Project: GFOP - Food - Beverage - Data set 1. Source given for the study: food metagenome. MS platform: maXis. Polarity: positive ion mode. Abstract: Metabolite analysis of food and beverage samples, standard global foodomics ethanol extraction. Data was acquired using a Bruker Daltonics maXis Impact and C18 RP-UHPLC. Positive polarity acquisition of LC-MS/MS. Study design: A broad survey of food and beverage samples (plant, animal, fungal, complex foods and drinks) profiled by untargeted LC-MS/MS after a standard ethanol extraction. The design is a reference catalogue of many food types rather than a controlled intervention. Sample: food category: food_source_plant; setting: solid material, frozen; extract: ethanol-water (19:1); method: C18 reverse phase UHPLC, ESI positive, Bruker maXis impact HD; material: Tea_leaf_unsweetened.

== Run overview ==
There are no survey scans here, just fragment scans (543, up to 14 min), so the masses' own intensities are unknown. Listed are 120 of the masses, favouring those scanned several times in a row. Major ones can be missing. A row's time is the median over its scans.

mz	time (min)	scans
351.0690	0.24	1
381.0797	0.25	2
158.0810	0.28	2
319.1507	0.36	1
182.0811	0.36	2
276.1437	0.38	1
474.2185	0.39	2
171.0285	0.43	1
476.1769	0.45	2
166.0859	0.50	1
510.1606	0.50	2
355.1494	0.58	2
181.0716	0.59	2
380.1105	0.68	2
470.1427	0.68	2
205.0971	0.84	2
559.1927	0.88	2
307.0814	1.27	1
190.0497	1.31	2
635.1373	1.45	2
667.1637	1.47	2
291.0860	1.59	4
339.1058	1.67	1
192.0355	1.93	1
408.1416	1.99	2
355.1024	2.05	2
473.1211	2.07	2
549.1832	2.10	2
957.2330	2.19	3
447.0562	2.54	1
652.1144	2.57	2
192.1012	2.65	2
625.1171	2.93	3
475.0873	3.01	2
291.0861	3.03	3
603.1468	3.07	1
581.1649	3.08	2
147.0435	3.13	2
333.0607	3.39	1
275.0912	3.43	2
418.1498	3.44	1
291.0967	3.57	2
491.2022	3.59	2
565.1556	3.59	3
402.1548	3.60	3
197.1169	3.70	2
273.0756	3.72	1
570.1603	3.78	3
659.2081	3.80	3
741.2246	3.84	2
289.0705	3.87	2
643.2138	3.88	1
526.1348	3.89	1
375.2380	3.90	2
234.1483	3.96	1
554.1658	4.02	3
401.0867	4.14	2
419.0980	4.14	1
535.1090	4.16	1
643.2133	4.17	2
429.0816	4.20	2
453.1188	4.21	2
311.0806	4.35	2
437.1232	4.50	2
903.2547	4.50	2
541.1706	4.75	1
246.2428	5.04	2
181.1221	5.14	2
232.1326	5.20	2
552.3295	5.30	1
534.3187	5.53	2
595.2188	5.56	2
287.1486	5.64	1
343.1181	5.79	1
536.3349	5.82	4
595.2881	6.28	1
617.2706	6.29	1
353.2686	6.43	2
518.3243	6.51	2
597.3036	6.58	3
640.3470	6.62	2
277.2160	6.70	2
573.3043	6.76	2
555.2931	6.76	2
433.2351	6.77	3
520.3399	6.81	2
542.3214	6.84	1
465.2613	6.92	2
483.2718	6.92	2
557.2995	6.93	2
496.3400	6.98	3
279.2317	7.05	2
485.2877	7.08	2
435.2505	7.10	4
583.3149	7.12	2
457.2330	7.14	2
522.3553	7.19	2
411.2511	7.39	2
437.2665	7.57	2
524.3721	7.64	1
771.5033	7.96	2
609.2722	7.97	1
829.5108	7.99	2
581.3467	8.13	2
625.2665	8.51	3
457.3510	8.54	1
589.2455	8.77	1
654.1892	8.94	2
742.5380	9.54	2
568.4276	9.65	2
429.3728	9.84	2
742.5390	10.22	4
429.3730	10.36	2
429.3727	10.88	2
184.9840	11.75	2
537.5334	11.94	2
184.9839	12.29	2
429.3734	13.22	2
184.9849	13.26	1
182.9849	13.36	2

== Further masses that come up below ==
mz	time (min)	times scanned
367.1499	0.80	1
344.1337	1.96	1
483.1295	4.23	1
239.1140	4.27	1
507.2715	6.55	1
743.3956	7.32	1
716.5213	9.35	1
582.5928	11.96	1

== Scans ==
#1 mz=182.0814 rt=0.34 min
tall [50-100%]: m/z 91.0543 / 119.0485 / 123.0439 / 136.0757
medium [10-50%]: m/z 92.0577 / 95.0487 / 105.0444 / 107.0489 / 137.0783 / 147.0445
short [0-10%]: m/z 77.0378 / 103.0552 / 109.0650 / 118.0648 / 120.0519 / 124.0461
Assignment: Putatively Tyrosine (C9H11NO3, [M+H]+): NC(Cc1ccc(O)cc1)C(=O)O A positional isomer or stereoisomer could give the same spectrum.
Annotated peaks:
  147.0445 C9H7O2+ (loss of H2O + NH3)
  136.0757 C8H10NO+ tyrosine immonium
  123.0439 C7H7O2+ (loss of C2H5NO)
  119.0485 C8H7O+ (loss of CH5NO2)
  118.0648 C8H8N+ (loss of CH2O2 + H2O)
  109.0650 C7H9O+ (piece *Cc1ccc(O)cc1)
  107.0489 C7H7O+ hydroxybenzyl
  95.0487 C6H7O+ (piece *c1ccc(O)cc1)
  91.0543 C7H7+ benzyl/tropylium
  77.0378 C6H5+ phenyl

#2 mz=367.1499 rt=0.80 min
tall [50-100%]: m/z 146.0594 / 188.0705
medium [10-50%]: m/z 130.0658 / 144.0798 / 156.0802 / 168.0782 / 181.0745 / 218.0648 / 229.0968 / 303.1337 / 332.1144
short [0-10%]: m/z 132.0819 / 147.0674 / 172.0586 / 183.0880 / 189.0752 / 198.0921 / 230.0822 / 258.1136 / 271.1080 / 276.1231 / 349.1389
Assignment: C17H22N2O7, [M+H]+: 1-beta-D-Glucopyranosyl-L-tryptophan or an isomer (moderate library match). c12ccccc1n(C1OC(CO)C(O)C(O)C1O)cc2CC(N)C(=O)O.
Annotated peaks:
  303.1337 C16H19N2O4+ (loss of CH2O2 + H2O)
  276.1231 C15H18NO4+ (loss of C2H5NO3)
  229.0968 C13H13N2O2+ (loss of C4H10O5)
  218.0648 C8H12NO6+ (loss of C9H11NO)
  188.0705 C11H10NO2+ (loss of C6H13NO5)
  168.0782 C9H12O3+•
  156.0802 C11H10N+
  146.0594 C9H8NO+
  144.0798 C10H10N+

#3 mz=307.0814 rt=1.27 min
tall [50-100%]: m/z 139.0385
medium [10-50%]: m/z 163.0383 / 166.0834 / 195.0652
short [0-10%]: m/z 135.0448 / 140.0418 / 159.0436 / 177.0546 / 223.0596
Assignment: [M+H]+, C15H14O7, Oc1cc(O)c2c(c1)OC(c1cc(O)c(O)c(O)c1)C(O)C2, Epigallocatechin [level 2] Stereochemistry is not determined.
Annotated peaks:
  223.0596 C11H11O5+ (loss of C4H4O2)
  195.0652 C10H11O4+ (loss of C5H4O3)
  177.0546 C10H9O3+ (loss of C5H6O4)
  163.0383 C9H7O3+ (loss of C6H8O4)
  159.0436 C10H7O2+ (loss of C5H8O5)
  139.0385 C7H7O3+ (loss of C8H8O4)

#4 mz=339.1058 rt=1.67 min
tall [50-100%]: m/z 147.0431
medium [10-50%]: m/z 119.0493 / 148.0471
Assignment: Tentatively 4-P-Coumaroylquinic acid, O=C(C=Cc1ccc(O)cc1)OC1C(O)CC(O)(C(=O)O)CC1O or a related isomer (C16H18O8, [M+H]+).
Annotated peaks:
  147.0431 C9H7O2+ (loss of C7H12O6)
  119.0493 C8H7O+

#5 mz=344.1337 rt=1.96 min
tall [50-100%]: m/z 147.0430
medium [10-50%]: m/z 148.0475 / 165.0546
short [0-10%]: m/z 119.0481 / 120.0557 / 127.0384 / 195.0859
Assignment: Tentatively Coumaroyl Hexoside, O=C(C=Cc1ccc(O)cc1)OC1OC(CO)C(O)C(O)C1O or a related isomer (C15H18O8, [M+NH4]+).
Annotated peaks:
  195.0859 C7H15O6+ (loss of C8H7NO2)
  165.0546 C9H9O3+ (loss of C6H13NO5)
  147.0430 C9H7O2+ (loss of C6H15NO6)
  127.0384 C6H7O3+
  119.0481 C8H7O+

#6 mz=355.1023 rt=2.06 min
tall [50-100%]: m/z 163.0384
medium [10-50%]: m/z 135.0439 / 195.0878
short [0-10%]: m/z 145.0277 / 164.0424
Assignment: Level 2: Chlorogenic Acid | C16H18O9 | [M+H]+ | O=C(C=Cc1ccc(O)c(O)c1)OC1CC(O)(C(=O)O)CC(O)C1O Could also be Cryptochlorogenic acid (O=C(C=Cc1ccc(O)c(O)c1)OC1C(O)CC(O)(C(=O)O)CC1O).
Annotated peaks:
  163.0384 C9H7O3+ (loss of C7H12O6)
  145.0277 C9H5O2+
  135.0439 C8H7O2+

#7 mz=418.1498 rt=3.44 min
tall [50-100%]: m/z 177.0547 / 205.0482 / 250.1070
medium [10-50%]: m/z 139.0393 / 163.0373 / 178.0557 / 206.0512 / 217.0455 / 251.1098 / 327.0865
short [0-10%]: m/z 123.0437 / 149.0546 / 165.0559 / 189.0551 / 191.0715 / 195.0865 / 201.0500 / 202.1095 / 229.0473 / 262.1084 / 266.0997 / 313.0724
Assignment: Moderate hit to N-ethyl-2-pyrrolidinone substituted flavan-3-ols (three hydroxy groups on B-ring), CCN1C(=O)CCC1c1c(O)cc(O)c2c1OC(c1cc(O)c(O)c(O)c1)C(O)C2; C21H23NO8 as [M+H]+. The formula is firmer than the structure.
Annotated peaks:
  250.1070 C13H16NO4+ (loss of C8H8O4)
  205.0482 C11H9O4+
  189.0551 C11H9O3+
  177.0547 C10H9O3+
  139.0393 C7H7O3+
  123.0437 C7H7O2+

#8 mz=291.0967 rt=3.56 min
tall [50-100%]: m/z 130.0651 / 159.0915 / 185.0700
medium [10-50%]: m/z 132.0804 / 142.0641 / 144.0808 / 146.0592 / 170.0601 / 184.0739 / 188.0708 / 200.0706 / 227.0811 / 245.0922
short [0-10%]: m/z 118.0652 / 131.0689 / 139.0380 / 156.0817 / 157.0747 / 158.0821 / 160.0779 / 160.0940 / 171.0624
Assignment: Tentatively Malonyltryptophan, O=C(O)CC(=O)NC(Cc1c[nH]c2ccccc12)C(=O)O (C14H14N2O5, [M+H]+). Likely class: Carboxylic acids and derivatives.
Chance of each structure for C14H14N2O5 [M+H]+:
  Malonyltryptophan, O=C(O)CC(=O)NC(Cc1c[nH]c2ccccc12)C(=O)O (0.66)
  other (0.34)
Annotated peaks:
  245.0922 C13H13N2O3+ (loss of CH2O2)
  227.0811 C13H11N2O2+ (loss of CH2O2 + H2O)
  200.0706 C12H10NO2+ (loss of C2H5NO3)
  188.0708 C11H10NO2+ (loss of C3H5NO3)
  185.0700 C11H9N2O+ (loss of C3H6O4)
  170.0601 C11H8NO+ (loss of C3H7NO4)
  159.0915 C10H11N2+ (loss of C4H4O5)
  157.0747 C10H9N2+ (loss of C4H6O5)
  146.0592 C9H8NO+ (loss of C5H7NO4)
  144.0808 C10H10N+ (loss of C4H5NO5)
  142.0641 C10H8N+ (loss of C4H7NO5)
  139.0380 C7H7O3+ (loss of C7H8N2O2)
  132.0804 C9H10N+ (loss of C5H5NO5)
  130.0651 C9H8N+ (loss of C5H7NO5)
  118.0652 C8H8N+ (loss of C6H7NO5)

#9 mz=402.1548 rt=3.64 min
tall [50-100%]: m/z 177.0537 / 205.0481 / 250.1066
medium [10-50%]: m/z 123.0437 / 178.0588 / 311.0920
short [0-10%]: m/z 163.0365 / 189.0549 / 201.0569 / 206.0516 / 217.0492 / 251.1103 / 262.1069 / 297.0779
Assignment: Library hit: Puerins I-IV; C21H23NO7; [M+H]+; CCN1C(=O)CCC1c1c(O)cc(O)c2c1OC(c1ccc(O)c(O)c1)C(O)C2.
Annotated peaks:
  311.0920 C18H15O5+ (loss of C3H9NO2)
  262.1069 C14H16NO4+ (loss of C7H8O3)
  250.1066 C13H16NO4+ (loss of C8H8O3)
  205.0481 C11H9O4+ (loss of C10H15NO3)
  189.0549 C11H9O3+
  177.0537 C10H9O3+
  123.0437 C7H7O2+

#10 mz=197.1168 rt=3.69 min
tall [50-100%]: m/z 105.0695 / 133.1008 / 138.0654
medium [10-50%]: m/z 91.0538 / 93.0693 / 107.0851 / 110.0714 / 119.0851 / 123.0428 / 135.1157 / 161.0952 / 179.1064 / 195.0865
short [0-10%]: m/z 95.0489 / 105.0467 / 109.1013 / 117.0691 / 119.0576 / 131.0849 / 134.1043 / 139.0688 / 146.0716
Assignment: Likely Loliolide, CC1(C)CC(O)CC2(C)OC(=O)C=C12 (C11H16O3, [M+H]+).
Chance of each structure for C11H16O3 [M+H]+:
  Loliolide, CC1(C)CC(O)CC2(C)OC(=O)C=C12 (0.86)
  other (0.14)
Annotated peaks:
  179.1064 C11H15O2+ (loss of H2O)
  161.0952 C11H13O+ (loss of 2 H2O)
  135.1157 C10H15+ (loss of CH2O3)
  133.1008 C10H13+ (loss of CH2O2 + H2O)
  131.0849 C10H11+
  123.0428 C7H7O2+ (loss of C4H10O)
  119.0851 C9H11+ (loss of C2H6O3)
  117.0691 C9H9+
  109.1013 C8H13+ (loss of C3H4O3)
  107.0851 C8H11+ (loss of C3H6O3)
  105.0695 C8H9+ (loss of C3H8O3)
  95.0489 C6H7O+ (loss of C5H10O2)
  93.0693 C7H9+ (loss of C4H8O3)
  91.0538 C7H7+ (loss of C4H10O3)

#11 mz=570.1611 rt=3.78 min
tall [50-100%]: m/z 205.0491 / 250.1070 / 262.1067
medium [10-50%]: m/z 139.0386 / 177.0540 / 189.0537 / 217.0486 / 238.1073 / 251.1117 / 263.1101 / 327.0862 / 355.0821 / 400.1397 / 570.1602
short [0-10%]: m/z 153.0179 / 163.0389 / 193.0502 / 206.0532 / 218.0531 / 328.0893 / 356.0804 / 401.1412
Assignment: [M+H]+, C28H27NO12, CCN1C(=O)CCC1c1c(O)cc(O)c2c1OC(c1cc(O)c(O)c(O)c1)C(OC(=O)c1cc(O)c(O)c(O)c1)C2, Purines V-VIII gallate [level 2].
Annotated peaks:
  570.1602 C28H28NO12+ (precursor)
  400.1397 C21H22NO7+ (loss of C7H6O5)
  327.0862 C18H15O6+
  262.1067 C14H16NO4+
  250.1070 C13H16NO4+
  238.1073 C12H16NO4+
  217.0486 C12H9O4+
  205.0491 C11H9O4+
  189.0537 C11H9O3+
  177.0540 C10H9O3+
  163.0389 C9H7O3+
  153.0179 C7H5O4+ (piece *C(=O)c1cc(O)c(O)c(O)c1)
  139.0386 C7H7O3+

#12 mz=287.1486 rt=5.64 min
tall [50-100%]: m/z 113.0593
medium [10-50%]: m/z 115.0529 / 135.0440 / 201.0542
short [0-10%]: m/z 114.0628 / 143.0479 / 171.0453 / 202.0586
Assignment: Tentatively C=C(C)C(=O)OCCOCCOCCOC(=O)C(=C)C (C14H22O6, [M+H]+).
Chance of each structure for C14H22O6 [M+H]+:
  C=C(C)C(=O)OCCOCCOCCOC(=O)C(=C)C (0.56)
  other (0.44)
Annotated peaks:
  143.0479 C10H7O+
  135.0440 C8H7O2+
  115.0529 C9H7+
  113.0593 C6H9O2+ (loss of C8H14O4)

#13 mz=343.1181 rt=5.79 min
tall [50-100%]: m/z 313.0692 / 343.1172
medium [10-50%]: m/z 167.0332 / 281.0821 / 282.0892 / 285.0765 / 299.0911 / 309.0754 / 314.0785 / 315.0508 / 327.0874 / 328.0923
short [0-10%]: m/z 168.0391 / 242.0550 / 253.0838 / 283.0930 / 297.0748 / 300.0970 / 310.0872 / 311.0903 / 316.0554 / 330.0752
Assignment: Scutellarein tetramethyl ether, COc1ccc(-c2cc(=O)c3c(OC)c(OC)c(OC)cc3o2)cc1 or a close isomer (C19H18O6, [M+H]+).
Chance of each structure for C19H18O6 [M+H]+:
  Scutellarein tetramethyl ether, COc1ccc(-c2cc(=O)c3c(OC)c(OC)c(OC)cc3o2)cc1 (0.39)
  2-(4-hydroxy-3-methylphenyl)-5,6,7-trimethoxychromen-4-one, COc1cc2oc(-c3ccc(O)c(C)c3)cc(=O)c2c(OC)c1OC (0.03)
  other (0.58)
Annotated peaks:
  343.1172 C19H19O6+ (precursor)
  328.0923 C18H16O6+•
  314.0785 C17H14O6+•
  313.0692 C17H13O6+ (loss of C2H6)
  311.0903 C18H15O5+ (loss of CH4O)
  309.0754 C18H13O5+
  299.0911 C17H15O5+ (loss of C2H4O)
  297.0748 C17H13O5+ (loss of C2H6O)
  285.0765 C16H13O5+ (loss of C3H6O)
  282.0892 C17H14O4+•
  253.0838 C16H13O3+ (loss of C3H6O3)
  167.0332 C8H7O4+ (loss of C11H12O2)

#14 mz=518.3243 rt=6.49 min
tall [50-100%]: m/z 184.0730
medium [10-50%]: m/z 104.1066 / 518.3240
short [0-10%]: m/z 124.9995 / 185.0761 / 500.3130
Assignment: Lipid: LPC 18:3 (C26H48NO7P, [M+H]+). Double-bond position and branching are not determined.
Annotated peaks:
  518.3240 C26H49NO7P+ (precursor)
  500.3130 C26H47NO6P+ (loss of H2O)
  184.0730 C5H15NO4P+
  124.9995 C2H6O4P+
  104.1066 C5H14NO+

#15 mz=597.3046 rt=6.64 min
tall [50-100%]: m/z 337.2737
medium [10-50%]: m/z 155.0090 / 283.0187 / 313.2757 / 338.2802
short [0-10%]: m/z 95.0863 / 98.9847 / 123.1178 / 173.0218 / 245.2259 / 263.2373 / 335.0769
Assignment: Tentatively the lipid LPI 18:2 (C27H49O12P, [M+H]+).
Annotated peaks:
  337.2737 C21H37O3+
  263.2373 C18H31O+
  245.2259 C18H29+
  155.0090 C3H8O5P+
  98.9847 H4O4P+

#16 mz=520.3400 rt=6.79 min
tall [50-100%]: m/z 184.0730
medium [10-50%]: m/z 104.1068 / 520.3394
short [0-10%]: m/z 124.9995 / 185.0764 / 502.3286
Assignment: LPC 18:2, C26H50NO7P, [M+H]+; lysophosphatidylcholine by its class-specific fragments.
Annotated peaks:
  520.3394 C26H51NO7P+ (precursor)
  502.3286 C26H49NO6P+ (loss of H2O)
  184.0730 C5H15NO4P+
  124.9995 C2H6O4P+
  104.1068 C5H14NO+

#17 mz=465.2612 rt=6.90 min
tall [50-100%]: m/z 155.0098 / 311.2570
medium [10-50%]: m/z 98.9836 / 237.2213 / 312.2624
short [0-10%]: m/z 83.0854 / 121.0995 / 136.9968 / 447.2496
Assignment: Tentatively the lipid LPG 16:1 (C22H43O9P, [M+H-H2O]+).
Annotated peaks:
  447.2496 C22H40O7P+ (loss of H2O)
  311.2570 C19H35O3+ (loss of C3H7O5P)
  237.2213 C16H29O+
  155.0098 C3H8O5P+
  98.9836 H4O4P+
  83.0854 C6H11+

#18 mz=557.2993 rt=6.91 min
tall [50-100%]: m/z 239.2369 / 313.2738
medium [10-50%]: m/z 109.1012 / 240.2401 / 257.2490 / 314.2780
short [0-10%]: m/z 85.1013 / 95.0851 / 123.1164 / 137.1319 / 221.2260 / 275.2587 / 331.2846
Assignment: Tentatively the lipid SQMG 16:0 (C25H48O11S, [M+H]+).
Annotated peaks:
  331.2846 C19H39O4+
  313.2738 C19H37O3+
  275.2587 C16H35O3+
  239.2369 C16H31O+
  221.2260 C16H29+
  137.1319 C10H17+
  123.1164 C9H15+
  109.1012 C8H13+
  95.0851 C7H11+
  85.1013 C6H13+

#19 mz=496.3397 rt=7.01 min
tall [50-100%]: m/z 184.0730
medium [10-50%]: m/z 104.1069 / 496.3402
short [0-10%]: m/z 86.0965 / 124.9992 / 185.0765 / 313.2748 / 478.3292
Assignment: LPC 16:0, C24H50NO7P, [M+H]+; lysophosphatidylcholine by its class-specific fragments. The spectrum gives chain length, not branching or attachment site.
Annotated peaks:
  496.3402 C24H51NO7P+ (precursor)
  478.3292 C24H49NO6P+ (loss of H2O)
  184.0730 C5H15NO4P+
  124.9992 C2H6O4P+
  104.1069 C5H14NO+
  86.0965 C5H12N+

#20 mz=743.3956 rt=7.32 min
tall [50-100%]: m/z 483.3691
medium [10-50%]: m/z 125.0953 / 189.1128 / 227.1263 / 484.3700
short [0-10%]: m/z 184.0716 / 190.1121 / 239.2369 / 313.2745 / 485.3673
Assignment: Tentatively the lipid PI 25:1;O2 (C34H63O15P, [M+H]+).
Annotated peaks:
  483.3691 C28H51O6+
  313.2745 C19H37O3+
  239.2369 C16H31O+
  227.1263 C12H19O4+
  125.0953 C8H13O+

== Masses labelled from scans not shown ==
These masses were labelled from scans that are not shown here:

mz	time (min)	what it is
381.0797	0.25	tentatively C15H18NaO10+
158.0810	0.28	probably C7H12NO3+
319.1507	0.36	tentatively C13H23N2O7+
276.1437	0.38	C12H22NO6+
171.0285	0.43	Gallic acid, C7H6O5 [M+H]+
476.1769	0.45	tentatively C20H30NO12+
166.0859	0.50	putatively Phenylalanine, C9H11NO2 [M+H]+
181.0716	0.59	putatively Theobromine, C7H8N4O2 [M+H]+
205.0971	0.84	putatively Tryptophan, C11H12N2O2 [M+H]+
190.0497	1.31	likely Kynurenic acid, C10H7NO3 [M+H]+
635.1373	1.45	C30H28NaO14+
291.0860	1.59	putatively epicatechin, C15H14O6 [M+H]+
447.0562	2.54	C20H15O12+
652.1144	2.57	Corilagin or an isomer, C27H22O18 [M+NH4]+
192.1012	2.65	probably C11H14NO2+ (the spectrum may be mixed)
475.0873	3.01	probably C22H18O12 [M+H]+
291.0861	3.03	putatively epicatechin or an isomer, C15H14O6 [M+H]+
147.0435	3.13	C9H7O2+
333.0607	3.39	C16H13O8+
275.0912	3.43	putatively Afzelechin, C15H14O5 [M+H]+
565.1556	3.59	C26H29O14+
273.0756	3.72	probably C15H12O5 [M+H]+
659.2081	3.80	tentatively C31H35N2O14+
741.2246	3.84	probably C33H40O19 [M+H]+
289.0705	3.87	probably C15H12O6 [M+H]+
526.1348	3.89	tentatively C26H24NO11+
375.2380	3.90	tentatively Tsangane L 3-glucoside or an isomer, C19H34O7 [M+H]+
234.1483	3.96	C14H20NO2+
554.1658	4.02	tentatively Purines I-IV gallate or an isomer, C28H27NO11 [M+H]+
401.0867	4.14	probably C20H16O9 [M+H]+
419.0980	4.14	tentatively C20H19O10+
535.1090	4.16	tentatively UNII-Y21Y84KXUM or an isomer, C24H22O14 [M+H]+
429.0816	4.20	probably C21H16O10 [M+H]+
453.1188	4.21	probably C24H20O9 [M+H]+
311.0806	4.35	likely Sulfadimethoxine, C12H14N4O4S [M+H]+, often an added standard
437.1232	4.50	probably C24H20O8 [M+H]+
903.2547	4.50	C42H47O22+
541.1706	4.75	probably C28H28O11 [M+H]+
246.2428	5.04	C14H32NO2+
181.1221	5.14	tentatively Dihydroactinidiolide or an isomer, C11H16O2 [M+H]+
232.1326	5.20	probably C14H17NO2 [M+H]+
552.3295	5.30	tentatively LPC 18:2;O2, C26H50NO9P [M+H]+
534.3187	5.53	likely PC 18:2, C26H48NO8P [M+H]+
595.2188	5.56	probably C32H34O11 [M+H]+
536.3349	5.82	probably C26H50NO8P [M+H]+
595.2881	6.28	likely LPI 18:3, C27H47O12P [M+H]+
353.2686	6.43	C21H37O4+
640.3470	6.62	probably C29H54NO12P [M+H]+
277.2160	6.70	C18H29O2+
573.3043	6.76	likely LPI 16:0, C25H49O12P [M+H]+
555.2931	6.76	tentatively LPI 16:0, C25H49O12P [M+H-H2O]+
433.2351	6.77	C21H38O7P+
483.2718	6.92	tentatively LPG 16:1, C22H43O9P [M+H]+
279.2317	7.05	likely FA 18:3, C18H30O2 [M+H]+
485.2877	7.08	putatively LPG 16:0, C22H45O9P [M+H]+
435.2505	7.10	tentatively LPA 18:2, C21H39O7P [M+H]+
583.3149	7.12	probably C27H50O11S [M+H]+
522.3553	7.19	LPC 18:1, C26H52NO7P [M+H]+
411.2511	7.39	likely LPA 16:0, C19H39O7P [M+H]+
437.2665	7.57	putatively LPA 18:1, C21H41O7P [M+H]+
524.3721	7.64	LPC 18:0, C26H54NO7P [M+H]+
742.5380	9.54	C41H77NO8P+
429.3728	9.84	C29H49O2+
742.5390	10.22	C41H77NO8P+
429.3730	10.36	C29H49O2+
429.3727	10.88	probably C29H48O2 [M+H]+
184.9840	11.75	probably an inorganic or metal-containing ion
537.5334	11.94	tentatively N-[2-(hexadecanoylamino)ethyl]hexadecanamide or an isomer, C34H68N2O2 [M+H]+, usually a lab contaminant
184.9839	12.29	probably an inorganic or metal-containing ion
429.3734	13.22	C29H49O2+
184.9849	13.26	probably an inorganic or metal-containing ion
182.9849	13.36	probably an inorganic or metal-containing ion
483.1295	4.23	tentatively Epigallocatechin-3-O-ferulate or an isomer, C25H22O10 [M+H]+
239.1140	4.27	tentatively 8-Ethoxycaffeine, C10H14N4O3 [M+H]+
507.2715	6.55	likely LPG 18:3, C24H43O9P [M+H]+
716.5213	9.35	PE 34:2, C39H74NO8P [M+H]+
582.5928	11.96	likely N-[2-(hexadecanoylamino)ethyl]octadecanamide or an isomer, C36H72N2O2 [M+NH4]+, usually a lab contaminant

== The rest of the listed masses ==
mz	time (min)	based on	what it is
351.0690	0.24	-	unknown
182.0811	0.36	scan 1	putatively Tyrosine, C9H11NO3 [M+H]+
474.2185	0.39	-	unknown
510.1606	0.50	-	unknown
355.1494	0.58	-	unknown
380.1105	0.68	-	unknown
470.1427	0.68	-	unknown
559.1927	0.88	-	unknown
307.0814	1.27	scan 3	putatively Epigallocatechin, C15H14O7 [M+H]+
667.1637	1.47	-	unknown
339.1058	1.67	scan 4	tentatively 4-P-Coumaroylquinic acid or an isomer, C16H18O8 [M+H]+
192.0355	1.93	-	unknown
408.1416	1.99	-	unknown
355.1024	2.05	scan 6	putatively Chlorogenic Acid or an isomer, C16H18O9 [M+H]+
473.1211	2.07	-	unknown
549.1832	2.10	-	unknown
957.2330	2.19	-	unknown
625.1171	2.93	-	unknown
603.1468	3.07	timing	probably [2M+Na]+ of the molecule that gives 291.0861 (putatively epicatechin or an isomer)
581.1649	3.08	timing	probably [2M+H]+ of the molecule that gives 291.0861 (putatively epicatechin or an isomer)
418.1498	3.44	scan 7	tentatively N-ethyl-2-pyrrolidinone substituted flavan-3-ols (three hydroxy groups on B-ring) or an isomer, C21H23NO8 [M+H]+
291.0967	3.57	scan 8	tentatively Malonyltryptophan, C14H14N2O5 [M+H]+
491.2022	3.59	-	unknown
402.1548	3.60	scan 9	putatively Puerins I-IV, C21H23NO7 [M+H]+
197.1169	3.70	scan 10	likely Loliolide, C11H16O3 [M+H]+
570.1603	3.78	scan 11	putatively Purines V-VIII gallate, C28H27NO12 [M+H]+
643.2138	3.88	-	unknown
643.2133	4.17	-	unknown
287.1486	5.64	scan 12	tentatively C=C(C)C(=O)OCCOCCOCCOC(=O)C(=C)C, C14H22O6 [M+H]+, usually a lab contaminant
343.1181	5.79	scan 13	Scutellarein tetramethyl ether or an isomer, C19H18O6 [M+H]+
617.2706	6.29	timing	probably [M+Na]+ of the molecule that gives 595.2881 (likely LPI 18:3)
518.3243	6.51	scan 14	LPC 18:3, C26H48NO7P [M+H]+
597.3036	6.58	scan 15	tentatively LPI 18:2, C27H49O12P [M+H]+
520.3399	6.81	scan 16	LPC 18:2, C26H50NO7P [M+H]+
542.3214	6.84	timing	probably [M+Na]+ of the molecule that gives 520.3399 (LPC 18:2)
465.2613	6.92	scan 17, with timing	probably [M+H-H2O]+ of the molecule that gives 483.2718 (tentatively LPG 16:1)
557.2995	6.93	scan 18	tentatively SQMG 16:0, C25H48O11S [M+H]+
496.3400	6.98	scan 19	LPC 16:0, C24H50NO7P [M+H]+
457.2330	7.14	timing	probably [M+Na]+ of the molecule that gives 435.2505 (tentatively LPA 18:2)
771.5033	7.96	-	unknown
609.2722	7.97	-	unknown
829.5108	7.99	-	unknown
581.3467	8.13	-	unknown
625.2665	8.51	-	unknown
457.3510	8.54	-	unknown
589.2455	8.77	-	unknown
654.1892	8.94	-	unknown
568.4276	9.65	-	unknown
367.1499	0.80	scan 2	tentatively 1-beta-D-Glucopyranosyl-L-tryptophan or an isomer, C17H22N2O7 [M+H]+
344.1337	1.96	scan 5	tentatively Coumaroyl Hexoside or an isomer, C15H18O8 [M+NH4]+
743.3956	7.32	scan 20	tentatively PI 25:1;O2, C34H63O15P [M+H]+

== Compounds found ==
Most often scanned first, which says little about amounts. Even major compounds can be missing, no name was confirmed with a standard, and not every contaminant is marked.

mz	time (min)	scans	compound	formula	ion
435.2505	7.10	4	tentatively LPA 18:2	C21H39O7P	[M+H]+
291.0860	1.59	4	putatively epicatechin	C15H14O6	[M+H]+
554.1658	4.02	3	tentatively Purines I-IV gallate or an isomer	C28H27NO11	[M+H]+
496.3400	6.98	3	LPC 16:0	C24H50NO7P	[M+H]+
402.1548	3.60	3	putatively Puerins I-IV	C21H23NO7	[M+H]+
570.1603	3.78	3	putatively Purines V-VIII gallate	C28H27NO12	[M+H]+
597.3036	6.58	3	tentatively LPI 18:2	C27H49O12P	[M+H]+
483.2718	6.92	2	tentatively LPG 16:1	C22H43O9P	[M+H]+
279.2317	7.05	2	likely FA 18:3	C18H30O2	[M+H]+
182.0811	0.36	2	putatively Tyrosine	C9H11NO3	[M+H]+
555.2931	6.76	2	tentatively LPI 16:0	C25H49O12P	[M+H-H2O]+
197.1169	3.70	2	likely Loliolide	C11H16O3	[M+H]+
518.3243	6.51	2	LPC 18:3	C26H48NO7P	[M+H]+
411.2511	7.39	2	likely LPA 16:0	C19H39O7P	[M+H]+
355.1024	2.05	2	putatively Chlorogenic Acid or an isomer	C16H18O9	[M+H]+
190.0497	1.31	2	likely Kynurenic acid	C10H7NO3	[M+H]+
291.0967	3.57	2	tentatively Malonyltryptophan	C14H14N2O5	[M+H]+
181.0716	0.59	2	putatively Theobromine	C7H8N4O2	[M+H]+
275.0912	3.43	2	putatively Afzelechin	C15H14O5	[M+H]+
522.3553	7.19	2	LPC 18:1	C26H52NO7P	[M+H]+
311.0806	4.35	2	likely Sulfadimethoxine, often an added standard	C12H14N4O4S	[M+H]+
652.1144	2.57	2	Corilagin or an isomer	C27H22O18	[M+NH4]+
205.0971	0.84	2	putatively Tryptophan	C11H12N2O2	[M+H]+
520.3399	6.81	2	LPC 18:2	C26H50NO7P	[M+H]+
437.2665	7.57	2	putatively LPA 18:1	C21H41O7P	[M+H]+
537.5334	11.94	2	tentatively N-[2-(hexadecanoylamino)ethyl]hexadecanamide or an isomer, usually a lab contaminant	C34H68N2O2	[M+H]+
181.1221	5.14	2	tentatively Dihydroactinidiolide or an isomer	C11H16O2	[M+H]+
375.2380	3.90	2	tentatively Tsangane L 3-glucoside or an isomer	C19H34O7	[M+H]+
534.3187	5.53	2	likely PC 18:2	C26H48NO8P	[M+H]+
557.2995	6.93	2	tentatively SQMG 16:0	C25H48O11S	[M+H]+
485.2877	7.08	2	putatively LPG 16:0	C22H45O9P	[M+H]+
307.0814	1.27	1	putatively Epigallocatechin	C15H14O7	[M+H]+
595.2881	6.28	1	likely LPI 18:3	C27H47O12P	[M+H]+
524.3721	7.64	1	LPC 18:0	C26H54NO7P	[M+H]+
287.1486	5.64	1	tentatively C=C(C)C(=O)OCCOCCOCCOC(=O)C(=C)C, usually a lab contaminant	C14H22O6	[M+H]+
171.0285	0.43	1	Gallic acid	C7H6O5	[M+H]+
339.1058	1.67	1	tentatively 4-P-Coumaroylquinic acid or an isomer	C16H18O8	[M+H]+
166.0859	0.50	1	putatively Phenylalanine	C9H11NO2	[M+H]+
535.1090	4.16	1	tentatively UNII-Y21Y84KXUM or an isomer	C24H22O14	[M+H]+
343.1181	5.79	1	Scutellarein tetramethyl ether or an isomer	C19H18O6	[M+H]+
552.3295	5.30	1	tentatively LPC 18:2;O2	C26H50NO9P	[M+H]+
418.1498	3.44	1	tentatively N-ethyl-2-pyrrolidinone substituted flavan-3-ols (three hydroxy groups on B-ring) or an isomer	C21H23NO8	[M+H]+
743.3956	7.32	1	tentatively PI 25:1;O2	C34H63O15P	[M+H]+
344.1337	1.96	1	tentatively Coumaroyl Hexoside or an isomer	C15H18O8	[M+NH4]+
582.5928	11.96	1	likely N-[2-(hexadecanoylamino)ethyl]octadecanamide or an isomer, usually a lab contaminant	C36H72N2O2	[M+NH4]+
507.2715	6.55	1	likely LPG 18:3	C24H43O9P	[M+H]+
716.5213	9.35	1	PE 34:2	C39H74NO8P	[M+H]+
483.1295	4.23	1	tentatively Epigallocatechin-3-O-ferulate or an isomer	C25H22O10	[M+H]+
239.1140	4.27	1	tentatively 8-Ethoxycaffeine	C10H14N4O3	[M+H]+
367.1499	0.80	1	tentatively 1-beta-D-Glucopyranosyl-L-tryptophan or an isomer	C17H22N2O7	[M+H]+